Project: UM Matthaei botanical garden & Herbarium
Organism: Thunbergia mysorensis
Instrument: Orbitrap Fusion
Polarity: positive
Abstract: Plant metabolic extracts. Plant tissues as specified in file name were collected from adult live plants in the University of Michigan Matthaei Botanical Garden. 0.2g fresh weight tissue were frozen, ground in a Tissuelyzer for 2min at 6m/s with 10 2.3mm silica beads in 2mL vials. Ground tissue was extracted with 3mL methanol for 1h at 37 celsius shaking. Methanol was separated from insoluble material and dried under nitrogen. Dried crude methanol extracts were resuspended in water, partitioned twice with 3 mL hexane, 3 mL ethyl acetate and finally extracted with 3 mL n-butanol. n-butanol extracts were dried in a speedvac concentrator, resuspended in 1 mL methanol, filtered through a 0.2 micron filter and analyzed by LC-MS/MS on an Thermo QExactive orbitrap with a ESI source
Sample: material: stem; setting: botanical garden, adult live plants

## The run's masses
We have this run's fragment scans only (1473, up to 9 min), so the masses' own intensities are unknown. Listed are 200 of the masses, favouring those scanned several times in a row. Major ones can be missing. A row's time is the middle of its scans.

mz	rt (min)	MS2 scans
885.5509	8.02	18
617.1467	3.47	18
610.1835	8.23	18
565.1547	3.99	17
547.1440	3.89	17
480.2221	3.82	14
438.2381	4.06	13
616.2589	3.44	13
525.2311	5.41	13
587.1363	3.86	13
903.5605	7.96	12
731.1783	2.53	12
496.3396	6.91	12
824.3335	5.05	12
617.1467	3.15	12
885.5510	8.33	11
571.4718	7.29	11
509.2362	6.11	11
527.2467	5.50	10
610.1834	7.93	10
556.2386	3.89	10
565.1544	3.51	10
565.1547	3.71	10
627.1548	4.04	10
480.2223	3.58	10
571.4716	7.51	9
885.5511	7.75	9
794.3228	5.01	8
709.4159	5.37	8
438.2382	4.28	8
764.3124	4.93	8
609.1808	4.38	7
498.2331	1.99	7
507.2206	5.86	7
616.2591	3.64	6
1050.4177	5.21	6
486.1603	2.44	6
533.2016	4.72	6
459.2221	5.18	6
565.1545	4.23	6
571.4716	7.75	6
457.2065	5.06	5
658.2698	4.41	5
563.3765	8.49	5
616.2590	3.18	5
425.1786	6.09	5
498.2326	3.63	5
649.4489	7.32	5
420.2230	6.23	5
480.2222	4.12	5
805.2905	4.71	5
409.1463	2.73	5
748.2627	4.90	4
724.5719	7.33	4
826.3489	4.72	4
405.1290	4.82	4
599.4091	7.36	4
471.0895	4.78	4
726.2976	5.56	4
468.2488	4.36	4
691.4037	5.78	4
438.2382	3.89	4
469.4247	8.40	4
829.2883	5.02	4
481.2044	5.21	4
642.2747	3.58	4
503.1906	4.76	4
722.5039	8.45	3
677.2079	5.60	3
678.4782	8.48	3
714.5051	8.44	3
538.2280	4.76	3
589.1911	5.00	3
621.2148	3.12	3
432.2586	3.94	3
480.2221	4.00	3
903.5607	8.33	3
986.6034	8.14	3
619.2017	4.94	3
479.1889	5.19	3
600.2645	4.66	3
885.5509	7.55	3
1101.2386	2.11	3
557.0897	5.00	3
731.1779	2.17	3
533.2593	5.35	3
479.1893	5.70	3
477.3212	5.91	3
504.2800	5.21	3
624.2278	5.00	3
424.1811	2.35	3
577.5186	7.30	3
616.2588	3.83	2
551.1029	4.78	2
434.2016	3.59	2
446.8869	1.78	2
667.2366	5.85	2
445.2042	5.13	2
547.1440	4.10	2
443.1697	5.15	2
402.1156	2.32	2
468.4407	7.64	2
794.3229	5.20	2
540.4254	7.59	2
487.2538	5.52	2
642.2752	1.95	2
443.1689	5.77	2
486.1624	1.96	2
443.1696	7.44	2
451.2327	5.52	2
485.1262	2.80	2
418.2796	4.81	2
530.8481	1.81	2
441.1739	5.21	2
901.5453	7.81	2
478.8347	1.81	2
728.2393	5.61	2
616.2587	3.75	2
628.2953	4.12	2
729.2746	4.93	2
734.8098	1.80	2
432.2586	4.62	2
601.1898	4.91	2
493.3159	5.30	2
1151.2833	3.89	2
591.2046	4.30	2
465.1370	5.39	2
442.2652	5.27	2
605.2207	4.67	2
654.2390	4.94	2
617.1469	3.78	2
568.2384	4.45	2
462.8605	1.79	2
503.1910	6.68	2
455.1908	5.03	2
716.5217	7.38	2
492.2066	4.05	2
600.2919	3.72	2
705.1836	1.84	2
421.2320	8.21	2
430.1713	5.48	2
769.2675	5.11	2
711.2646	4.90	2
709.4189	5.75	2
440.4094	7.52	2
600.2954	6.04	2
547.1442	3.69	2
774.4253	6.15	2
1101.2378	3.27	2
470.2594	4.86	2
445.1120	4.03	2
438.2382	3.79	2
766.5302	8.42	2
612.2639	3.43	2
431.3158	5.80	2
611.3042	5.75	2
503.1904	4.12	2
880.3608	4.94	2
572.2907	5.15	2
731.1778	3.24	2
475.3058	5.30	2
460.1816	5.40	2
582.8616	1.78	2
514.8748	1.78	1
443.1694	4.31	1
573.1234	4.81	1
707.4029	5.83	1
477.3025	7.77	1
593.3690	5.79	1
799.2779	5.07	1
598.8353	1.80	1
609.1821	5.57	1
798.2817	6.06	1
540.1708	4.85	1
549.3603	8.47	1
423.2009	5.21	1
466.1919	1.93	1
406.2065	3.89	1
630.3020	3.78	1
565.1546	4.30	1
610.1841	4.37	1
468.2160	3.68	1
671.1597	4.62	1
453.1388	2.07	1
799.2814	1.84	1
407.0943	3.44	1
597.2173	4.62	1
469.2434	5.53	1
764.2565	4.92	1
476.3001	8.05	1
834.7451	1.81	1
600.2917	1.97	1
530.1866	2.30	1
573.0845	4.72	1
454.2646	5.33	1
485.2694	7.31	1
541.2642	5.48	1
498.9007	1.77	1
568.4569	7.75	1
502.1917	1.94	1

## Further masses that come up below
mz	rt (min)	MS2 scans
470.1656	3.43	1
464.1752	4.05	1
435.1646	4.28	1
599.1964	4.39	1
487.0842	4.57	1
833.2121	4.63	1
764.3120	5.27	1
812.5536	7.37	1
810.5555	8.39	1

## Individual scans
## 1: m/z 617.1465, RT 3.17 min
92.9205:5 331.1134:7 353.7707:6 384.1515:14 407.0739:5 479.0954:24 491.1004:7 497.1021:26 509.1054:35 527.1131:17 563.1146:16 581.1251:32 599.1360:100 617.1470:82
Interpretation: [M+Na]+ of C27H30O15, probably Vicenin 2, O=c1cc(-c2ccc(O)cc2)oc2c(C3OC(CO)C(O)C(O)C3O)c(O)c(C3OC(CO)C(O)C(O)C3O)c(O)c12. Likely class: Flavonoids.
Structure candidates for C27H30O15 [M+Na]+, most likely first: Vicenin 2, O=c1cc(-c2ccc(O)cc2)oc2c(C3OC(CO)C(O)C(O)C3O)c(O)c(C3OC(CO)C(O)C(O)C3O)c(O)c12, p=0.82; O=c1c(-c2ccc(O)cc2)coc2c(C3OC(CO)C(O)C(O)C3O)c(O)c(C3OC(CO)C(O)C(O)C3O)c(O)c12, p=0.04; something else, p=0.14
Peaks: 407.0739 C20H16NaO8+; 479.0954 C23H20NaO10+; 491.1004 C17H24NaO15+; 509.1054 C24H22NaO11+; 599.1360 C27H28NaO14+ (loss of H2O); 617.1470 C27H30NaO15+ (precursor)

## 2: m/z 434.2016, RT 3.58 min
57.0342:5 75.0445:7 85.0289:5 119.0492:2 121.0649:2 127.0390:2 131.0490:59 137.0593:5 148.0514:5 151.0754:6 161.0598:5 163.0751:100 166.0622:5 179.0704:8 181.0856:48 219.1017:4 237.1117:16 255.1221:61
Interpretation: [M+NH4]+ of C19H28O10; a weak lead is COc1cc(C=CCO)ccc1OC(CO)COC1OC(CO)C(O)C(O)C1O or something close to it.
Structure candidates for C19H28O10 [M+NH4]+, most likely first: COc1cc(C=CCO)ccc1OC(CO)COC1OC(CO)C(O)C(O)C1O, p=0.28; COc1cc(C=CCOC(CO)COC2OC(CO)C(O)C(O)C2O)ccc1O, p=0.13; something else, p=0.59
Peaks: 57.0342 C3H5O+; 75.0445 C3H7O2+; 85.0289 C4H5O2+; 131.0490 C9H7O+; 137.0593 C8H9O2+; 151.0754 C9H11O2+; 161.0598 C10H9O2+; 163.0751 C10H11O2+; 179.0704 C10H11O3+; 181.0856 C10H13O3+; 237.1117 C13H17O4+; 255.1221 C13H19O5+

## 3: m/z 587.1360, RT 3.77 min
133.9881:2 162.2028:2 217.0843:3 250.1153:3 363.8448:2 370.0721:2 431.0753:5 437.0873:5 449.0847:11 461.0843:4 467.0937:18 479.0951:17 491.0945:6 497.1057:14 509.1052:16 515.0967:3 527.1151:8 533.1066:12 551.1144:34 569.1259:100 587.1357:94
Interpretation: [M+Na]+ of C26H28O14. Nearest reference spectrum Schaftoside, O=c1cc(-c2ccc(O)cc2)oc2c(C3OCC(O)C(O)C3O)c(O)c(C3OC(CO)C(O)C(O)C3O)c(O)c12; the fit is partial, so an isomer is as likely. Could also be Isoschaftoside (O=c1cc(-c2ccc(O)cc2)oc2c(C3OC(CO)C(O)C(O)C3O)c(O)c(C3OCC(O)C(O)C3O)c(O)c12).
Peaks: 431.0753 C24H15O8+; 437.0873 C23H17O9+; 449.0847 C22H18NaO9+; 467.0937 C22H20NaO10+; 479.0951 C23H20NaO10+; 497.1057 C23H22NaO11+ (loss of C3H6O3); 509.1052 C24H22NaO11+ (loss of C2H6O3); 527.1151 C24H24NaO12+ (loss of C2H4O2); 569.1259 C26H26NaO13+ (loss of H2O); 587.1357 C26H28NaO14+ (precursor)

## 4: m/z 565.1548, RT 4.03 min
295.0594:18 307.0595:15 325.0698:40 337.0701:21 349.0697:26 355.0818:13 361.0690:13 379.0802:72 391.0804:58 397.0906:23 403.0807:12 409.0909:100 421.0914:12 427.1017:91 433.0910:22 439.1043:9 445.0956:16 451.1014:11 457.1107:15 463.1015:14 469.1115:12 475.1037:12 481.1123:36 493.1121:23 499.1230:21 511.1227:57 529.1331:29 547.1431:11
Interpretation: Isoschaftoside, C26H28O14, [M+H]+, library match (level 2). SMILES O=c1cc(-c2ccc(O)cc2)oc2c(C3OC(CO)C(O)C(O)C3O)c(O)c(C3OCC(O)C(O)C3O)c(O)c12 The spectrum does not separate it from Schaftoside (O=c1cc(-c2ccc(O)cc2)oc2c(C3OCC(O)C(O)C3O)c(O)c(C3OC(CO)C(O)C(O)C3O)c(O)c12).
Peaks: 295.0594 C17H11O5+; 307.0595 C18H11O5+; 325.0698 C18H13O6+; 337.0701 C19H13O6+; 355.0818 C19H15O7+; 397.0906 C21H17O8+; 403.0807 C23H15O7+; 421.0914 C23H17O8+; 427.1017 C22H19O9+; 433.0910 C24H17O8+; 451.1014 C24H19O9+; 463.1015 C25H19O9+; 469.1115 C24H21O10+; 475.1037 C26H19O9+; 481.1123 C25H21O10+; 493.1121 C26H21O10+; 499.1230 C25H23O11+; 511.1227 C26H23O11+ (loss of 3 H2O); 529.1331 C26H25O12+ (loss of 2 H2O)

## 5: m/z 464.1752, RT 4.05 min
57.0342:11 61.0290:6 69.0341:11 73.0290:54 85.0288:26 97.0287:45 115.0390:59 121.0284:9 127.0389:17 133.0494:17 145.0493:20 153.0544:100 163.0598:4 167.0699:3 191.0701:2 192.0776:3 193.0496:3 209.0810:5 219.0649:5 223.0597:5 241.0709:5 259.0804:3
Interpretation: Gaultherin, C19H26O12, [M+NH4]+, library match (level 2). SMILES COC(=O)c1ccccc1OC1OC(COC2OCC(O)C(O)C2O)C(O)C(O)C1O A positional isomer or stereoisomer could give the same spectrum.
Peaks: 57.0342 C3H5O+; 61.0290 C2H5O2+; 69.0341 C4H5O+; 73.0290 C3H5O2+; 85.0288 C4H5O2+; 97.0287 C5H5O2+; 115.0390 C5H7O3+; 121.0284 C7H5O2+; 127.0389 C6H7O3+; 133.0494 C5H9O4+; 145.0493 C6H9O4+; 153.0544 C8H9O3+; 163.0598 C6H11O5+; 193.0496 C10H9O4+; 223.0597 C11H11O5+; 241.0709 C11H13O6+; 259.0804 C11H15O7+

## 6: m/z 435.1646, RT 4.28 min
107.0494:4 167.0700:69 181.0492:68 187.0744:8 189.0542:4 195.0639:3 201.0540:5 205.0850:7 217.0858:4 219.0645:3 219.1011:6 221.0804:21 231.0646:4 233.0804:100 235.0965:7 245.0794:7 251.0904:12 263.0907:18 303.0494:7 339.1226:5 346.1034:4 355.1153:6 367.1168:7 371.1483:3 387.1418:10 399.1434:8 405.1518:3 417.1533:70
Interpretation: [M+H]+ of C22H26O9; a weak lead is Ciwujiatone, COc1cc(C(=O)C2COC(c3cc(OC)c(O)c(OC)c3)C2CO)cc(OC)c1O or something close to it.
Structure candidates for C22H26O9 [M+H]+, most likely first: Ciwujiatone, COc1cc(C(=O)C2COC(c3cc(OC)c(O)c(OC)c3)C2CO)cc(OC)c1O, p=0.38; COc1cc(C2OCC3C2COC3(O)c2cc(OC)c(O)c(OC)c2)cc(OC)c1O (in silico), p=0.03; something else, p=0.59
Peaks: 107.0494 C7H7O+; 167.0700 C9H11O3+; 181.0492 C9H9O4+; 187.0744 C12H11O2+; 201.0540 C12H9O3+; 205.0850 C12H13O3+; 219.1011 C13H15O3+; 221.0804 C12H13O4+; 231.0646 C13H11O4+; 233.0804 C13H13O4+; 235.0965 C13H15O4+; 251.0904 C13H15O5+; 263.0907 C14H15O5+; 303.0494 C15H11O7+; 339.1226 C20H19O5+; 367.1168 C21H19O6+; 399.1434 C22H23O7+ (loss of 2 H2O); 417.1533 C22H25O8+ (loss of H2O)

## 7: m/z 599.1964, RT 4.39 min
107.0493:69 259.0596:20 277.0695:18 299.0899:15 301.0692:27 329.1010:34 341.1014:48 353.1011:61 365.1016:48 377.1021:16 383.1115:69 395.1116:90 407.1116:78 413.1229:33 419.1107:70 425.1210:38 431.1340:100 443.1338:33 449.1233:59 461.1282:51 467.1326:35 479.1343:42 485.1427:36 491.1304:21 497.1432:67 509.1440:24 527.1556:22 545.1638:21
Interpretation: [M+H]+ of C27H34O15, probably Phloretin + C-Hex, C-Hex, O=C(CCc1ccc(O)cc1)c1c(O)c(C2OC(CO)C(O)C(O)C2O)c(O)c(C2OC(CO)C(O)C(O)C2O)c1O. Likely class: Linear 1,3-diarylpropanoids.
Structure candidates for C27H34O15 [M+H]+, most likely first: Phloretin + C-Hex, C-Hex, O=C(CCc1ccc(O)cc1)c1c(O)c(C2OC(CO)C(O)C(O)C2O)c(O)c(C2OC(CO)C(O)C(O)C2O)c1O, p=0.74; O=C(CCc1cc(C2OC(CO)C(O)C(O)C2O)c(O)c(C2OC(CO)C(O)C(O)C2O)c1)c1c(O)cc(O)cc1O, p=0.04; something else, p=0.22
Peaks: 107.0493 C7H7O+ hydroxybenzyl; 259.0596 C14H11O5+; 329.1010 C18H17O6+; 341.1014 C19H17O6+; 431.1340 C22H23O9+; 449.1233 C25H21O8+; 461.1282 C19H25O13+; 467.1326 C25H23O9+; 479.1343 C26H23O9+; 485.1427 C25H25O10+; 497.1432 C26H25O10+; 509.1440 C27H25O10+; 527.1556 C27H27O11+; 545.1638 C27H29O12+ (loss of 3 H2O)

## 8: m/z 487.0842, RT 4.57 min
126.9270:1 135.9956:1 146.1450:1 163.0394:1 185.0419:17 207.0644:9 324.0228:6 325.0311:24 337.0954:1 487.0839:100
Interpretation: [M+Na]+ of C21H20O12; a weak lead is Hyperoside, O=c1c(OC2OC(CO)C(O)C(O)C2O)c(-c2ccc(O)c(O)c2)oc2cc(O)cc(O)c12 or something close to it.
Peaks: 163.0394 C9H7O3+; 185.0419 C6H10NaO5+; 207.0644 C11H11O4+; 324.0228 C15H9NaO7+•; 325.0311 C15H10NaO7+; 487.0839 C21H20NaO12+ (precursor)

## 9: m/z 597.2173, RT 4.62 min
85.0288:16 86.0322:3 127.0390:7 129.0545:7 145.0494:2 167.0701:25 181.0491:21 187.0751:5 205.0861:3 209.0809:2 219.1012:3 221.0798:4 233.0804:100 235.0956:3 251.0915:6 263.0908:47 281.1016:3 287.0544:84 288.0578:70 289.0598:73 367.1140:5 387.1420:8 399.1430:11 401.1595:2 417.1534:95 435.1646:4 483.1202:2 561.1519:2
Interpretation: [M+H]+ of C28H36O14; a weak lead is COc1cc(C(=O)C2COC(c3cc(OC)c(OC4OC(CO)C(O)C(O)C4O)c(OC)c3)C2CO)cc(OC)c1O or something close to it. Likely class: Lignan glycosides.
Peaks: 85.0288 C4H5O2+; 127.0390 C6H7O3+; 129.0545 C6H9O3+; 167.0701 C9H11O3+; 181.0491 C9H9O4+; 187.0751 C12H11O2+; 233.0804 C13H13O4+; 251.0915 C13H15O5+; 263.0908 C14H15O5+; 287.0544 C15H11O6+; 399.1430 C22H23O7+; 417.1534 C22H25O8+; 435.1646 C22H27O9+

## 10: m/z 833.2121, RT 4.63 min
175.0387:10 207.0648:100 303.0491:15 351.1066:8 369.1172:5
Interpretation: [M+H]+ of C38H40O21; a weak lead is Quercetin 3-(6'''-sinapylglucosyl)(1->2)-galactoside, COc1cc(C=CC(=O)OCC2OC(OC3C(Oc4c(-c5ccc(O)c(O)c5)oc5cc(O)cc(O)c5c4=O)OC(CO)C(O)C3O)C(O)C(O)C2O)cc(OC)c1O or something close to it.
Structure candidates for C38H40O21 [M+H]+, most likely first: Quercetin 3-(6'''-sinapylglucosyl)(1->2)-galactoside, COc1cc(C=CC(=O)OCC2OC(OC3C(Oc4c(-c5ccc(O)c(O)c5)oc5cc(O)cc(O)c5c4=O)OC(CO)C(O)C3O)C(O)C(O)C2O)cc(OC)c1O, p=0.22; COc1cc(C=CC(=O)OC2C(OC3C(Oc4c(-c5ccc(O)c(O)c5)oc5cc(O)cc(O)c5c4=O)OC(CO)C(O)C3O)OC(CO)C(O)C2O)cc(OC)c1O (in silico), p=0.04; COc1cc(C=CC(=O)OCC2OC(Oc3c(-c4ccc(O)c(O)c4)oc4cc(O)cc(O)c4c3=O)C(OC3OC(CO)C(O)C(O)C3O)C(O)C2O)cc(OC)c1O (in silico), p=0.04; something else, p=0.70
Peaks: 175.0387 C10H7O3+; 207.0648 C11H11O4+; 303.0491 C15H11O7+; 351.1066 C17H19O8+; 369.1172 C17H21O9+

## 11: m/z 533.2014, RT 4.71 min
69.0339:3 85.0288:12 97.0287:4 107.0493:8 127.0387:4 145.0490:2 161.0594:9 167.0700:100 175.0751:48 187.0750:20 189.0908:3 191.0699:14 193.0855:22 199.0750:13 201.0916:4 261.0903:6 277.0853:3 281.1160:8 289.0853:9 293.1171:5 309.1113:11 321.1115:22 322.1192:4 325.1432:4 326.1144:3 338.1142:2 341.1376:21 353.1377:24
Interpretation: [M+H-H2O]+ of C27H34O12; a weak lead is COc1cc(C2Oc3c(OC)cc(C=CCO)cc3C2COC2OC(CO)C(O)C(O)C2O)cc(OC)c1O or something close to it.
Peaks: 85.0288 C4H5O2+; 97.0287 C5H5O2+; 107.0493 C7H7O+; 127.0387 C6H7O3+; 161.0594 C10H9O2+; 167.0700 C9H11O3+; 175.0751 C11H11O2+; 187.0750 C12H11O2+; 191.0699 C11H11O3+; 193.0855 C11H13O3+; 199.0750 C13H11O2+; 201.0916 C13H13O2+; 261.0903 C18H13O2+; 289.0853 C19H13O3+; 293.1171 C19H17O3+; 309.1113 C19H17O4+; 321.1115 C20H17O4+; 341.1376 C20H21O5+; 353.1377 C21H21O5+

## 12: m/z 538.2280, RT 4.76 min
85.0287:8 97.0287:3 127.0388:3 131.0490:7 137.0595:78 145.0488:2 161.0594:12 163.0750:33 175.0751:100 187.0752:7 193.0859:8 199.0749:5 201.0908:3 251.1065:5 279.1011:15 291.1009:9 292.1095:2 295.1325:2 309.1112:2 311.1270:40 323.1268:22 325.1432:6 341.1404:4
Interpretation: [M+NH4]+ of C26H32O11; a weak lead is COc1cc(C2Oc3c(OC)cc(C=CCO)cc3C2COC2OC(CO)C(O)C(O)C2O)ccc1O or something close to it.
Peaks: 85.0287 C4H5O2+; 131.0490 C9H7O+; 137.0595 C8H9O2+; 161.0594 C10H9O2+; 163.0750 C10H11O2+; 175.0751 C11H11O2+; 187.0752 C12H11O2+; 193.0859 C11H13O3+; 199.0749 C13H11O2+; 251.1065 C17H15O2+; 279.1011 C18H15O3+; 291.1009 C19H15O3+; 311.1270 C19H19O4+; 325.1432 C20H21O4+

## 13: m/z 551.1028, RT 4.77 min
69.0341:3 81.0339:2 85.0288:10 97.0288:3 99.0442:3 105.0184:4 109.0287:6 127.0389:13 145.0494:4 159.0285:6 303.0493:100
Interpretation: Level 2: Quercetin 3-O-malonylglucoside | C24H22O15 | [M+H]+ | O=C(O)CC(=O)OCC1OC(Oc2c(-c3ccc(O)c(O)c3)oc3cc(O)cc(O)c3c2=O)C(O)C(O)C1O Regioisomers cannot be ruled out by MS2.
Peaks: 69.0341 C4H5O+; 81.0339 C5H5O+; 85.0288 C4H5O2+; 97.0288 C5H5O2+; 99.0442 C5H7O2+; 105.0184 C3H5O4+; 109.0287 C6H5O2+; 127.0389 C6H7O3+; 145.0494 C6H9O4+; 159.0285 C6H7O5+; 303.0493 C15H11O7+

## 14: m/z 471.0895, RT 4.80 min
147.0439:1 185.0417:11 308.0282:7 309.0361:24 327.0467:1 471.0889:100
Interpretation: [M+Na]+ of C21H20O11; probably Kaempferol-3-O-glucoside, O=c1c(OC2OC(CO)C(O)C(O)C2O)c(-c2ccc(O)cc2)oc2cc(O)cc(O)c12 or a near isomer. Likely class: Flavonoids.
Peaks: 185.0417 C6H10NaO5+; 308.0282 C15H9NaO6+•; 309.0361 C15H10NaO6+; 471.0889 C21H20NaO11+ (precursor)

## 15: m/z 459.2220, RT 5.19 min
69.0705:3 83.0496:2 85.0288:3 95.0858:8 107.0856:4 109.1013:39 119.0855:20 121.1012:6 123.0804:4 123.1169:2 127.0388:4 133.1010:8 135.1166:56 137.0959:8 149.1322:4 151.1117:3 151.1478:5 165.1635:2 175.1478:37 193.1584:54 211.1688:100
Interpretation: [M+H]+ of C22H34O10; a weak lead is CC1=CC(=O)CC(C)(C)C1CCC(C)OC1OC(COC(=O)CC(=O)O)C(O)C(O)C1O or something close to it.
Peaks: 95.0858 C7H11+; 109.1013 C8H13+; 119.0855 C9H11+; 121.1012 C9H13+; 123.0804 C8H11O+; 133.1010 C10H13+; 135.1166 C10H15+; 137.0959 C9H13O+; 149.1322 C11H17+; 151.1478 C11H19+; 175.1478 C13H19+; 193.1584 C13H21O+; 211.1688 C13H23O2+

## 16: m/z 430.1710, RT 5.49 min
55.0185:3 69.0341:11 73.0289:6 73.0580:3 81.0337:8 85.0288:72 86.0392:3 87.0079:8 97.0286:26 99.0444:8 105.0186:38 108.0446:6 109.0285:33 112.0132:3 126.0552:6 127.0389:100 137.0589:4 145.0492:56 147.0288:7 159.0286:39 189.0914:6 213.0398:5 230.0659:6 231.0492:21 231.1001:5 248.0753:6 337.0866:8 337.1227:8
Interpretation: [M+NH4]+ of C19H24O10; a weak lead is C=CCc1ccc(OC2OC(COC(=O)CC(=O)O)C(O)C(O)C2O)c(OC)c1 or something close to it.
Structure candidates for C19H24O10 [M+NH4]+, most likely first: C=CCc1ccc(OC2OC(COC(=O)CC(=O)O)C(O)C(O)C2O)c(OC)c1, p=0.26; something else, p=0.74
Peaks: 69.0341 C4H5O+; 73.0289 C3H5O2+; 81.0337 C5H5O+; 85.0288 C4H5O2+; 87.0079 C3H3O3+; 97.0286 C5H5O2+; 99.0444 C5H7O2+; 105.0186 C3H5O4+; 109.0285 C6H5O2+; 127.0389 C6H7O3+; 145.0492 C6H9O4+; 147.0288 C5H7O5+; 159.0286 C6H7O5+; 189.0914 C12H13O2+; 213.0398 C9H9O6+; 230.0659 C9H12NO6+; 231.0492 C9H11O7+

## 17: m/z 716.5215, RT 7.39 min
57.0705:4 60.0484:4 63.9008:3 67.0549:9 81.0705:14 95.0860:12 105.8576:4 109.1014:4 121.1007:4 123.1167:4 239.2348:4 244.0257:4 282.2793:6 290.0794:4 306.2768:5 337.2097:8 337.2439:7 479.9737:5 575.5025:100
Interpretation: [M+H]+ of PE 34:2, C39H74NO8P (rule-based lipid annotation). Only the total of carbons and double bonds is known.
Peaks: 67.0549 C5H7+; 81.0705 C6H9+; 95.0860 C7H11+; 109.1014 C8H13+; 121.1007 C9H13+; 282.2793 C18H36NO+; 290.0794 C11H17NO6P+; 575.5025 C37H67O4+

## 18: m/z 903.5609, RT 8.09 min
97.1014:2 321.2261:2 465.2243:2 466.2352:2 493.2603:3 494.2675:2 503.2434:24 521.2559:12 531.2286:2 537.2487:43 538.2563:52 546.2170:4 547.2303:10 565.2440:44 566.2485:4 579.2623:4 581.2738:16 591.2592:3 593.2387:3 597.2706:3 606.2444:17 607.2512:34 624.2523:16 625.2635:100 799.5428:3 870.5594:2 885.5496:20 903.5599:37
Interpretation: [M+H]+ of C55H74N4O7; a weak lead is C=Cc1c(C)c2cc3nc(c4c5nc(cc6[nH]c(cc1[nH]2)c(C)c6CC)C(C)=C5C(=O)OC4(O)C(=O)OC)C(CCC(=O)OCC=C(C)CCCC(C)CCCC(C)CCCC(C)C)C3C or something close to it. Likely class: Tetrapyrroles and derivatives.
Peaks: 537.2487 C32H33N4O4+; 538.2563 C29H36N3O7+; 547.2303 C30H33N3O7+•; 565.2440 C33H33N4O5+; 581.2738 C34H37N4O5+; 625.2635 C35H37N4O7+; 885.5496 C55H73N4O6+ (loss of H2O); 903.5599 C55H75N4O7+ (precursor)

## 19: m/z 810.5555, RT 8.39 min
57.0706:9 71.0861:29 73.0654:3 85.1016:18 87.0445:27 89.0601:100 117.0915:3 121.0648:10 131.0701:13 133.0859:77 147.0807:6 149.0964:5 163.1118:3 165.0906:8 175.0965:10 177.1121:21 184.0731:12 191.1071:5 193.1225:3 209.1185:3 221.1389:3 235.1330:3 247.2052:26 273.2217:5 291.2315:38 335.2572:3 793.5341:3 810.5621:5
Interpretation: [M+NH4]+ of C41H76O14; a weak lead is CCCCCCCCCc1ccc(OCCOCCOCCOCCOCCOCCOCCOCCOCCOCCOCCOCCOCCO)cc1 or something close to it.
Structure candidates for C41H76O14 [M+NH4]+, most likely first: CCCCCCCCCc1ccc(OCCOCCOCCOCCOCCOCCOCCOCCOCCOCCOCCOCCOCCO)cc1, p=0.23; CCCCCCC(C)(C)c1ccc(OCCOCCOCCOCCOCCOCCOCCOCCOCCOCCOCCOCCOCCO)cc1, p=0.05; CCC(C)CCC(CC)c1ccc(OCCOCCOCCOCCOCCOCCOCCOCCOCCOCCOCCOCCOCCO)cc1, p=0.05; CCCCCC(C)(CC)c1ccc(OCCOCCOCCOCCOCCOCCOCCOCCOCCOCCOCCOCCOCCO)cc1, p=0.03; something else, p=0.64
Peaks: 57.0706 C4H9+; 71.0861 C5H11+; 85.1016 C6H13+; 87.0445 C4H7O2+; 89.0601 C4H9O2+; 121.0648 C8H9O+; 131.0701 C6H11O3+; 133.0859 C6H13O3+; 147.0807 C10H11O+; 149.0964 C10H13O+; 165.0906 C10H13O2+; 175.0965 C8H15O4+; 177.1121 C8H17O4+; 191.1071 C12H15O2+; 247.2052 C17H27O+; 273.2217 C19H29O+; 291.2315 C19H31O2+; 810.5621 C41H80NO14+ (precursor)

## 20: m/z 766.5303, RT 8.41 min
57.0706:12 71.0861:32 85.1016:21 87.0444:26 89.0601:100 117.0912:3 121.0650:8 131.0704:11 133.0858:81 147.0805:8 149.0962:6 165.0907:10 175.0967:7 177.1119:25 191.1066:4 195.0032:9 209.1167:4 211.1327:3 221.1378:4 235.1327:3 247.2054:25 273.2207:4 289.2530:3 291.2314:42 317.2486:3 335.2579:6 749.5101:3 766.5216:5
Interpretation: [M+NH4]+ of C39H72O13; a weak lead is CCCCCCCCCc1ccc(OCCOCCOCCOCCOCCOCCOCCOCCOCCOCCOCCOCCO)cc1 or something close to it.
Structure candidates for C39H72O13 [M+NH4]+, most likely first: CCCCCCCCCc1ccc(OCCOCCOCCOCCOCCOCCOCCOCCOCCOCCOCCOCCO)cc1, p=0.33; CCCCCCC(C)(C)c1ccc(OCCOCCOCCOCCOCCOCCOCCOCCOCCOCCOCCOCCO)cc1, p=0.04; something else, p=0.63
Peaks: 57.0706 C4H9+; 71.0861 C5H11+; 85.1016 C6H13+; 87.0444 C4H7O2+; 89.0601 C4H9O2+; 121.0650 C8H9O+; 131.0704 C6H11O3+; 133.0858 C6H13O3+; 147.0805 C10H11O+; 149.0962 C10H13O+; 165.0907 C10H13O2+; 175.0967 C8H15O4+; 177.1119 C8H17O4+; 191.1066 C12H15O2+; 247.2054 C17H27O+; 273.2207 C19H29O+; 291.2314 C19H31O2+; 335.2579 C21H35O3+

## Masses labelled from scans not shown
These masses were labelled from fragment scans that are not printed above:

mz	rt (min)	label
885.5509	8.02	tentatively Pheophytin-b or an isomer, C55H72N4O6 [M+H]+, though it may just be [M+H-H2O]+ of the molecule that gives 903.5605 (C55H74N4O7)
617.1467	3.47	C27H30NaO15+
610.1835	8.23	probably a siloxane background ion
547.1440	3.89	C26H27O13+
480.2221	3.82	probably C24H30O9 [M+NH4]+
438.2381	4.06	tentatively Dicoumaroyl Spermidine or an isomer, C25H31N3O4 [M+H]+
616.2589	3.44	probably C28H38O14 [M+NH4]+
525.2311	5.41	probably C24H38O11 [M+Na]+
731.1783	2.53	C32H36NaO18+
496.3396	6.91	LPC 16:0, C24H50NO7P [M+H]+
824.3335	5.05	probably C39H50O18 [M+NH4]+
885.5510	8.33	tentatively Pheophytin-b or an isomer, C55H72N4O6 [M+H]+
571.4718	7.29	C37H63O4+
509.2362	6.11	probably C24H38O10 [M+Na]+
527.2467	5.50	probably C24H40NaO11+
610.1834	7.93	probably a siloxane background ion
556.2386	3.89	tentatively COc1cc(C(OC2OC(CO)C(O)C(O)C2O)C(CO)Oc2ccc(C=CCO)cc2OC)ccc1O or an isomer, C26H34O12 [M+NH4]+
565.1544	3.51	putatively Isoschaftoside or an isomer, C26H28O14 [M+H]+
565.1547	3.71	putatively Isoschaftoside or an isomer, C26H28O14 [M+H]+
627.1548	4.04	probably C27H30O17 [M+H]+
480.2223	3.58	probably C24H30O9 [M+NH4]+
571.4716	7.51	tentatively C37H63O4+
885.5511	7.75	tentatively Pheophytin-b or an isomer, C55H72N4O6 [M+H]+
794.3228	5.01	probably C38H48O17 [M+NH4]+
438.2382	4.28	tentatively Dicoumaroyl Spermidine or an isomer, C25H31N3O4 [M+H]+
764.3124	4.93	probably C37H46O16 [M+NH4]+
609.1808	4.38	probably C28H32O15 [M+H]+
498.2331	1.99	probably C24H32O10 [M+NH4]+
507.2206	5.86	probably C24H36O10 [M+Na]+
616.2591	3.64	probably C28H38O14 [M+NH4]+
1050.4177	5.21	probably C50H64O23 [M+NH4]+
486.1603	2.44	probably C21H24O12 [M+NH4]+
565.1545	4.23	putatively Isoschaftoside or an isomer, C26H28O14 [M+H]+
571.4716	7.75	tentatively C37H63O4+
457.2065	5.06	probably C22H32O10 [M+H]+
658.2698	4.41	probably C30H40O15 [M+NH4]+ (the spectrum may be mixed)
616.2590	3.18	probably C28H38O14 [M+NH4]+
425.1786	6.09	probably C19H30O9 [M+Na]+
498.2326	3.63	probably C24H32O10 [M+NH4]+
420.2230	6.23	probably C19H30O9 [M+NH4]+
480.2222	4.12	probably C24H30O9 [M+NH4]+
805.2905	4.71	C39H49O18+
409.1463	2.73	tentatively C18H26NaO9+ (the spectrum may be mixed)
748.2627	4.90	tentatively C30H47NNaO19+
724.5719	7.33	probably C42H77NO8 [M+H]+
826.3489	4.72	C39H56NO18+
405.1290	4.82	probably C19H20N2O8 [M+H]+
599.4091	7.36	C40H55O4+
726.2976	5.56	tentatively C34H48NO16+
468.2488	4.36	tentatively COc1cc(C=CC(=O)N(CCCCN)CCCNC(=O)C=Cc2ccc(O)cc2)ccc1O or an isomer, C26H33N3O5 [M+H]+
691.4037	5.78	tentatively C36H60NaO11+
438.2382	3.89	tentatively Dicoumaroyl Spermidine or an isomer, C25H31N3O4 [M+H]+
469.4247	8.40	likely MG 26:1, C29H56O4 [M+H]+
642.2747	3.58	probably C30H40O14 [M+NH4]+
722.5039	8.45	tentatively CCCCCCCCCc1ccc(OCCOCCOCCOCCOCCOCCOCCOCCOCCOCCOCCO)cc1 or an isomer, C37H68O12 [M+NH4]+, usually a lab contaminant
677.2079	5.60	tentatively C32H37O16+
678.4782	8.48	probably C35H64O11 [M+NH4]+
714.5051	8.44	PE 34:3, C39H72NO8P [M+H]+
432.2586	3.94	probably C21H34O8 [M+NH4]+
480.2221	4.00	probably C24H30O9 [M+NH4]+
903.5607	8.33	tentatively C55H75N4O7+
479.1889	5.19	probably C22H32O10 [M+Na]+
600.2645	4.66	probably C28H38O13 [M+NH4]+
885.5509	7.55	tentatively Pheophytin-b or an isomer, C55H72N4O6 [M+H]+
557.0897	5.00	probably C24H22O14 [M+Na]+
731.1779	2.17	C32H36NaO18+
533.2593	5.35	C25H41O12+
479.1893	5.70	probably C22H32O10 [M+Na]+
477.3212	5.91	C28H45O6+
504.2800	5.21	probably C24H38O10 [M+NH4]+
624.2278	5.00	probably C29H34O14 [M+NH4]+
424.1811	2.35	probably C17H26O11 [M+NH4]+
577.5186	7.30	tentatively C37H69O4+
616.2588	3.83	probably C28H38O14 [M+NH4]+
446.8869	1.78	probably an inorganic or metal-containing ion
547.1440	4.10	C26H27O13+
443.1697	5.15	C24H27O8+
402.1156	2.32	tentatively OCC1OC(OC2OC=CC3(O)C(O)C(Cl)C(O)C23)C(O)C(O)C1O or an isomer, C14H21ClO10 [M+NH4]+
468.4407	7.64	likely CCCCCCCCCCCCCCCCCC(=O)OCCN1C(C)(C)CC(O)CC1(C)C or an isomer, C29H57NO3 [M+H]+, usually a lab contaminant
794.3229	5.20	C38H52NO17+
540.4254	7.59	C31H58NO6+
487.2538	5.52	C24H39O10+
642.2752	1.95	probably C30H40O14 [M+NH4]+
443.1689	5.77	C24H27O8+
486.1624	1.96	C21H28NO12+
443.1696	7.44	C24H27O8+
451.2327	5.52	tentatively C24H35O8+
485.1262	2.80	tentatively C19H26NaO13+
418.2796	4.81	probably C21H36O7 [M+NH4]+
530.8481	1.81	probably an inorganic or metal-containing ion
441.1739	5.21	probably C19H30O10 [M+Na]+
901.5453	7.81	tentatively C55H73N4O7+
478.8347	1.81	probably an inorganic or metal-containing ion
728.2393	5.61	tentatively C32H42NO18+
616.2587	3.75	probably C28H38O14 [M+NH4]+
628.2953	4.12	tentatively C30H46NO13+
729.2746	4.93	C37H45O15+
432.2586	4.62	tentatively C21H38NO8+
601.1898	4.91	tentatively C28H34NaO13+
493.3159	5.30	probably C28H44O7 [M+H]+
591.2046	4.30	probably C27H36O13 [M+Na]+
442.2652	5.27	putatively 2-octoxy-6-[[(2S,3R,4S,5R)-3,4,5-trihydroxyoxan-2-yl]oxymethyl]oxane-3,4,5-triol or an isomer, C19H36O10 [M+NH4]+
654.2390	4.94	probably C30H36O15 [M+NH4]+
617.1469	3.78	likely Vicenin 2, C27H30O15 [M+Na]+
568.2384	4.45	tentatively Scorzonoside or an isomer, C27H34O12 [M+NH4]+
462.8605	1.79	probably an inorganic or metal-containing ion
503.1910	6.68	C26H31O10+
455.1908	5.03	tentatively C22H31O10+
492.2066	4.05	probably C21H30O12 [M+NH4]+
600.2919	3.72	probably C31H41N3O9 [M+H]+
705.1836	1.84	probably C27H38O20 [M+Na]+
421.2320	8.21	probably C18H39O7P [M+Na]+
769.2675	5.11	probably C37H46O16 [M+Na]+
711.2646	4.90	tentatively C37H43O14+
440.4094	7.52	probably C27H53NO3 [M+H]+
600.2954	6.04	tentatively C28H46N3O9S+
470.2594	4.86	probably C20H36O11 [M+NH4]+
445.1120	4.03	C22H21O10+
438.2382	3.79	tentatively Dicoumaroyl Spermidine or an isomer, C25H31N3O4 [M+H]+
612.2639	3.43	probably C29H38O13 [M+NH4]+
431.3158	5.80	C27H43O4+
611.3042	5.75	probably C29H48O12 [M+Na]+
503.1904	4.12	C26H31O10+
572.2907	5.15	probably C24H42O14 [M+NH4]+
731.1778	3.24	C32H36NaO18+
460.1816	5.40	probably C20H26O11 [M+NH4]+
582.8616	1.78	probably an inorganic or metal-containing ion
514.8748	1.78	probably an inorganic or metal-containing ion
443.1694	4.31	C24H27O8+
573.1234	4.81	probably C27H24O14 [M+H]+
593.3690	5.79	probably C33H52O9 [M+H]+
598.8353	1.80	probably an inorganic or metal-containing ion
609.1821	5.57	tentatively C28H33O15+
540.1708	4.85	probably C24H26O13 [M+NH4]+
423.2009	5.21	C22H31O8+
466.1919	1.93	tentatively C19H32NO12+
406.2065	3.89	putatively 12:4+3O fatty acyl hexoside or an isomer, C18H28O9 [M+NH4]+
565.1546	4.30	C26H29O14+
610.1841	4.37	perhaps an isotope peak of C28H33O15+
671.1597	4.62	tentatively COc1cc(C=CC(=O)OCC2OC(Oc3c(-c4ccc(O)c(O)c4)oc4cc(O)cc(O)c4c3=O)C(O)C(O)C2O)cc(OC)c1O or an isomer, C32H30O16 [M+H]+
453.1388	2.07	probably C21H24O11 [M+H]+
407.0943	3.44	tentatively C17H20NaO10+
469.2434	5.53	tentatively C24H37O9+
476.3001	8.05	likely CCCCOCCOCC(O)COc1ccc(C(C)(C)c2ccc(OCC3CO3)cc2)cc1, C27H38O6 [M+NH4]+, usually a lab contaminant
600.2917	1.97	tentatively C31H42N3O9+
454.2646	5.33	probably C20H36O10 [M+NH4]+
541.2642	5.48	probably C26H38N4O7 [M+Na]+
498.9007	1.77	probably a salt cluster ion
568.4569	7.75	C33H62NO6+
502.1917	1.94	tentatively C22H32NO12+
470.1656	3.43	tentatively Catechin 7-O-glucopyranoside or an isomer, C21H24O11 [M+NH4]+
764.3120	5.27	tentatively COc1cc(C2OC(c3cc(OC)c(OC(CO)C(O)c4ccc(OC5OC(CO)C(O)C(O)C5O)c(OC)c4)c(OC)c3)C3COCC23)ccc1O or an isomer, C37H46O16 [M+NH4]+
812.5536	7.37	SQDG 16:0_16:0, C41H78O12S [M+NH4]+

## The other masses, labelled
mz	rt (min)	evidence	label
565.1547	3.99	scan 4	putatively Isoschaftoside or an isomer, C26H28O14 [M+H]+
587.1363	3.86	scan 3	tentatively Schaftoside or an isomer, C26H28O14 [M+Na]+
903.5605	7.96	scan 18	tentatively C=Cc1c(C)c2cc3nc(c4c5nc(cc6[nH]c(cc1[nH]2)c(C)c6CC)C(C)=C5C(=O)OC4(O)C(=O)OC)C(CCC(=O)OCC=C(C)CCCC(C)CCCC(C)CCCC(C)C)C3C or an isomer, C55H74N4O7 [M+H]+
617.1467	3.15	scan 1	likely Vicenin 2, C27H30O15 [M+Na]+
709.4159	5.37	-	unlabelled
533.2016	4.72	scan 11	tentatively COc1cc(C2Oc3c(OC)cc(C=CCO)cc3C2COC2OC(CO)C(O)C(O)C2O)cc(OC)c1O or an isomer, C27H34O12 [M+H-H2O]+
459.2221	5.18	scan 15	tentatively CC1=CC(=O)CC(C)(C)C1CCC(C)OC1OC(COC(=O)CC(=O)O)C(O)C(O)C1O or an isomer, C22H34O10 [M+H]+
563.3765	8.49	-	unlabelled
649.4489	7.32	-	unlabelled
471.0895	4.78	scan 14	likely Kaempferol-3-O-glucoside or an isomer, C21H20O11 [M+Na]+
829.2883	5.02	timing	probably [M+Na]+ of the molecule that gives 824.3335 (C39H50O18)
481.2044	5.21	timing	probably [M+Na]+ of the molecule that gives 459.2221 (C22H34O10)
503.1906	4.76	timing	probably [M+H-H2O]+ of the molecule that gives 538.2280 (C26H32O11)
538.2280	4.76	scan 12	tentatively COc1cc(C2Oc3c(OC)cc(C=CCO)cc3C2COC2OC(CO)C(O)C(O)C2O)ccc1O or an isomer, C26H32O11 [M+NH4]+
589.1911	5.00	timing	probably [M+H-H2O]+ of the molecule that gives 624.2278 (C29H34O14)
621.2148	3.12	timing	probably [M+Na]+ of the molecule that gives 616.2590 (C28H38O14)
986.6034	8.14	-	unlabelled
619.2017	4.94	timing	probably [M+H-H2O]+ of the molecule that gives 654.2390 (C30H36O15)
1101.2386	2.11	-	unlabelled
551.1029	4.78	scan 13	putatively Quercetin 3-O-malonylglucoside or an isomer, C24H22O15 [M+H]+
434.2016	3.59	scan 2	tentatively COc1cc(C=CCO)ccc1OC(CO)COC1OC(CO)C(O)C(O)C1O or an isomer, C19H28O10 [M+NH4]+
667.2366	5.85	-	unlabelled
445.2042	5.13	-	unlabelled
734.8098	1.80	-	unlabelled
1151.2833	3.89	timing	probably [2M+Na]+ of the molecule that gives 587.1363 (tentatively Schaftoside or an isomer)
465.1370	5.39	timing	probably [M+Na]+ of the molecule that gives 460.1816 (C20H26O11)
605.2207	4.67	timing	probably [M+Na]+ of the molecule that gives 600.2645 (C28H38O13)
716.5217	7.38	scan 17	PE 34:2, C39H74NO8P [M+H]+
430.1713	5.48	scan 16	tentatively C=CCc1ccc(OC2OC(COC(=O)CC(=O)O)C(O)C(O)C2O)c(OC)c1 or an isomer, C19H24O10 [M+NH4]+
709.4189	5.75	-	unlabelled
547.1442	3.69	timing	probably [M+H-H2O]+ of the molecule that gives 565.1547 (putatively Isoschaftoside or an isomer)
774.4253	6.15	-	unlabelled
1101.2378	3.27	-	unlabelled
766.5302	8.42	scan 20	tentatively CCCCCCCCCc1ccc(OCCOCCOCCOCCOCCOCCOCCOCCOCCOCCOCCOCCO)cc1 or an isomer, C39H72O13 [M+NH4]+, usually a lab contaminant
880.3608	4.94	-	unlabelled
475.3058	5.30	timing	probably [M+H-H2O]+ of the molecule that gives 493.3159 (C28H44O7)
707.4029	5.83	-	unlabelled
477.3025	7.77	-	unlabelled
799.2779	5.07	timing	probably [M+Na]+ of the molecule that gives 794.3228 (C38H48O17)
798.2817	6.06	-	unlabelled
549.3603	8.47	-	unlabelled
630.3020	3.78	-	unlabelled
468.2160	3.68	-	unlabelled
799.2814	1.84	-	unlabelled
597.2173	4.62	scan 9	tentatively COc1cc(C(=O)C2COC(c3cc(OC)c(OC4OC(CO)C(O)C(O)C4O)c(OC)c3)C2CO)cc(OC)c1O or an isomer, C28H36O14 [M+H]+
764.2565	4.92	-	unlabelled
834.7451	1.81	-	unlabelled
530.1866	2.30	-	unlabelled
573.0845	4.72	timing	probably [M+Na]+ of the molecule that gives 551.1029 (putatively Quercetin 3-O-malonylglucoside or an isomer)
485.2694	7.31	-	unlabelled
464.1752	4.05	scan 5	putatively Gaultherin or an isomer, C19H26O12 [M+NH4]+
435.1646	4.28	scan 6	tentatively Ciwujiatone or an isomer, C22H26O9 [M+H]+
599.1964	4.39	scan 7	likely Phloretin + C-Hex, C-Hex, C27H34O15 [M+H]+
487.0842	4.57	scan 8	tentatively Hyperoside or an isomer, C21H20O12 [M+Na]+
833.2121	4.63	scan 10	tentatively Quercetin 3-(6'''-sinapylglucosyl)(1->2)-galactoside or an isomer, C38H40O21 [M+H]+
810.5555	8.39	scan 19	tentatively CCCCCCCCCc1ccc(OCCOCCOCCOCCOCCOCCOCCOCCOCCOCCOCCOCCOCCO)cc1 or an isomer, C41H76O14 [M+NH4]+, usually a lab contaminant

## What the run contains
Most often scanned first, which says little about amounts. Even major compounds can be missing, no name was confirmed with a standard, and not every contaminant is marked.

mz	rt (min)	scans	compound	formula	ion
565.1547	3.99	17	putatively Isoschaftoside or an isomer	C26H28O14	[M+H]+
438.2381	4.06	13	tentatively Dicoumaroyl Spermidine or an isomer	C25H31N3O4	[M+H]+
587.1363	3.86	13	tentatively Schaftoside or an isomer	C26H28O14	[M+Na]+
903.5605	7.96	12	tentatively C=Cc1c(C)c2cc3nc(c4c5nc(cc6[nH]c(cc1[nH]2)c(C)c6CC)C(C)=C5C(=O)OC4(O)C(=O)OC)C(CCC(=O)OCC=C(C)CCCC(C)CCCC(C)CCCC(C)C)C3C or an isomer	C55H74N4O7	[M+H]+
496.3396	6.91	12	LPC 16:0	C24H50NO7P	[M+H]+
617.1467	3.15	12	likely Vicenin 2	C27H30O15	[M+Na]+
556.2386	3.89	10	tentatively COc1cc(C(OC2OC(CO)C(O)C(O)C2O)C(CO)Oc2ccc(C=CCO)cc2OC)ccc1O or an isomer	C26H34O12	[M+NH4]+
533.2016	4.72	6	tentatively COc1cc(C2Oc3c(OC)cc(C=CCO)cc3C2COC2OC(CO)C(O)C(O)C2O)cc(OC)c1O or an isomer	C27H34O12	[M+H-H2O]+
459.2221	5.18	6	tentatively CC1=CC(=O)CC(C)(C)C1CCC(C)OC1OC(COC(=O)CC(=O)O)C(O)C(O)C1O or an isomer	C22H34O10	[M+H]+
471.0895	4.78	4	likely Kaempferol-3-O-glucoside or an isomer	C21H20O11	[M+Na]+
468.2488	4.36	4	tentatively COc1cc(C=CC(=O)N(CCCCN)CCCNC(=O)C=Cc2ccc(O)cc2)ccc1O or an isomer	C26H33N3O5	[M+H]+
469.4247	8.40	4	likely MG 26:1	C29H56O4	[M+H]+
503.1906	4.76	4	tentatively COc1cc(C2Oc3c(OC)cc(C=CCO)cc3C2COC2OC(CO)C(O)C(O)C2O)ccc1O or an isomer	C26H32O11	probably [M+H-H2O]+
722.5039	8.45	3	tentatively CCCCCCCCCc1ccc(OCCOCCOCCOCCOCCOCCOCCOCCOCCOCCOCCO)cc1 or an isomer, usually a lab contaminant	C37H68O12	[M+NH4]+
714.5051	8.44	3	PE 34:3	C39H72NO8P	[M+H]+
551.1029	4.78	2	putatively Quercetin 3-O-malonylglucoside or an isomer	C24H22O15	[M+H]+
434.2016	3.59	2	tentatively COc1cc(C=CCO)ccc1OC(CO)COC1OC(CO)C(O)C(O)C1O or an isomer	C19H28O10	[M+NH4]+
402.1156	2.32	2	tentatively OCC1OC(OC2OC=CC3(O)C(O)C(Cl)C(O)C23)C(O)C(O)C1O or an isomer	C14H21ClO10	[M+NH4]+
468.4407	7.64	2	likely CCCCCCCCCCCCCCCCCC(=O)OCCN1C(C)(C)CC(O)CC1(C)C or an isomer, usually a lab contaminant	C29H57NO3	[M+H]+
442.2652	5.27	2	putatively 2-octoxy-6-[[(2S,3R,4S,5R)-3,4,5-trihydroxyoxan-2-yl]oxymethyl]oxane-3,4,5-triol or an isomer	C19H36O10	[M+NH4]+
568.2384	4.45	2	tentatively Scorzonoside or an isomer	C27H34O12	[M+NH4]+
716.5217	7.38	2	PE 34:2	C39H74NO8P	[M+H]+
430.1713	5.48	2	tentatively C=CCc1ccc(OC2OC(COC(=O)CC(=O)O)C(O)C(O)C2O)c(OC)c1 or an isomer	C19H24O10	[M+NH4]+
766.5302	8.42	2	tentatively CCCCCCCCCc1ccc(OCCOCCOCCOCCOCCOCCOCCOCCOCCOCCOCCOCCO)cc1 or an isomer, usually a lab contaminant	C39H72O13	[M+NH4]+
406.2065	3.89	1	putatively 12:4+3O fatty acyl hexoside or an isomer	C18H28O9	[M+NH4]+
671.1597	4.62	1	tentatively COc1cc(C=CC(=O)OCC2OC(Oc3c(-c4ccc(O)c(O)c4)oc4cc(O)cc(O)c4c3=O)C(O)C(O)C2O)cc(OC)c1O or an isomer	C32H30O16	[M+H]+
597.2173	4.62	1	tentatively COc1cc(C(=O)C2COC(c3cc(OC)c(OC4OC(CO)C(O)C(O)C4O)c(OC)c3)C2CO)cc(OC)c1O or an isomer	C28H36O14	[M+H]+
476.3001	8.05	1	likely CCCCOCCOCC(O)COc1ccc(C(C)(C)c2ccc(OCC3CO3)cc2)cc1, usually a lab contaminant	C27H38O6	[M+NH4]+
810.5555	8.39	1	tentatively CCCCCCCCCc1ccc(OCCOCCOCCOCCOCCOCCOCCOCCOCCOCCOCCOCCOCCO)cc1 or an isomer, usually a lab contaminant	C41H76O14	[M+NH4]+
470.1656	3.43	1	tentatively Catechin 7-O-glucopyranoside or an isomer	C21H24O11	[M+NH4]+
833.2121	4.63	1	tentatively Quercetin 3-(6'''-sinapylglucosyl)(1->2)-galactoside or an isomer	C38H40O21	[M+H]+
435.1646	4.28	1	tentatively Ciwujiatone or an isomer	C22H26O9	[M+H]+
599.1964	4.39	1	likely Phloretin + C-Hex, C-Hex	C27H34O15	[M+H]+
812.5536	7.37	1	SQDG 16:0_16:0	C41H78O12S	[M+NH4]+
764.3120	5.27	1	tentatively COc1cc(C2OC(c3cc(OC)c(OC(CO)C(O)c4ccc(OC5OC(CO)C(O)C(O)C5O)c(OC)c4)c(OC)c3)C3COCC23)ccc1O or an isomer	C37H46O16	[M+NH4]+
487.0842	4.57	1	tentatively Hyperoside or an isomer	C21H20O12	[M+Na]+
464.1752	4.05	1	putatively Gaultherin or an isomer	C19H26O12	[M+NH4]+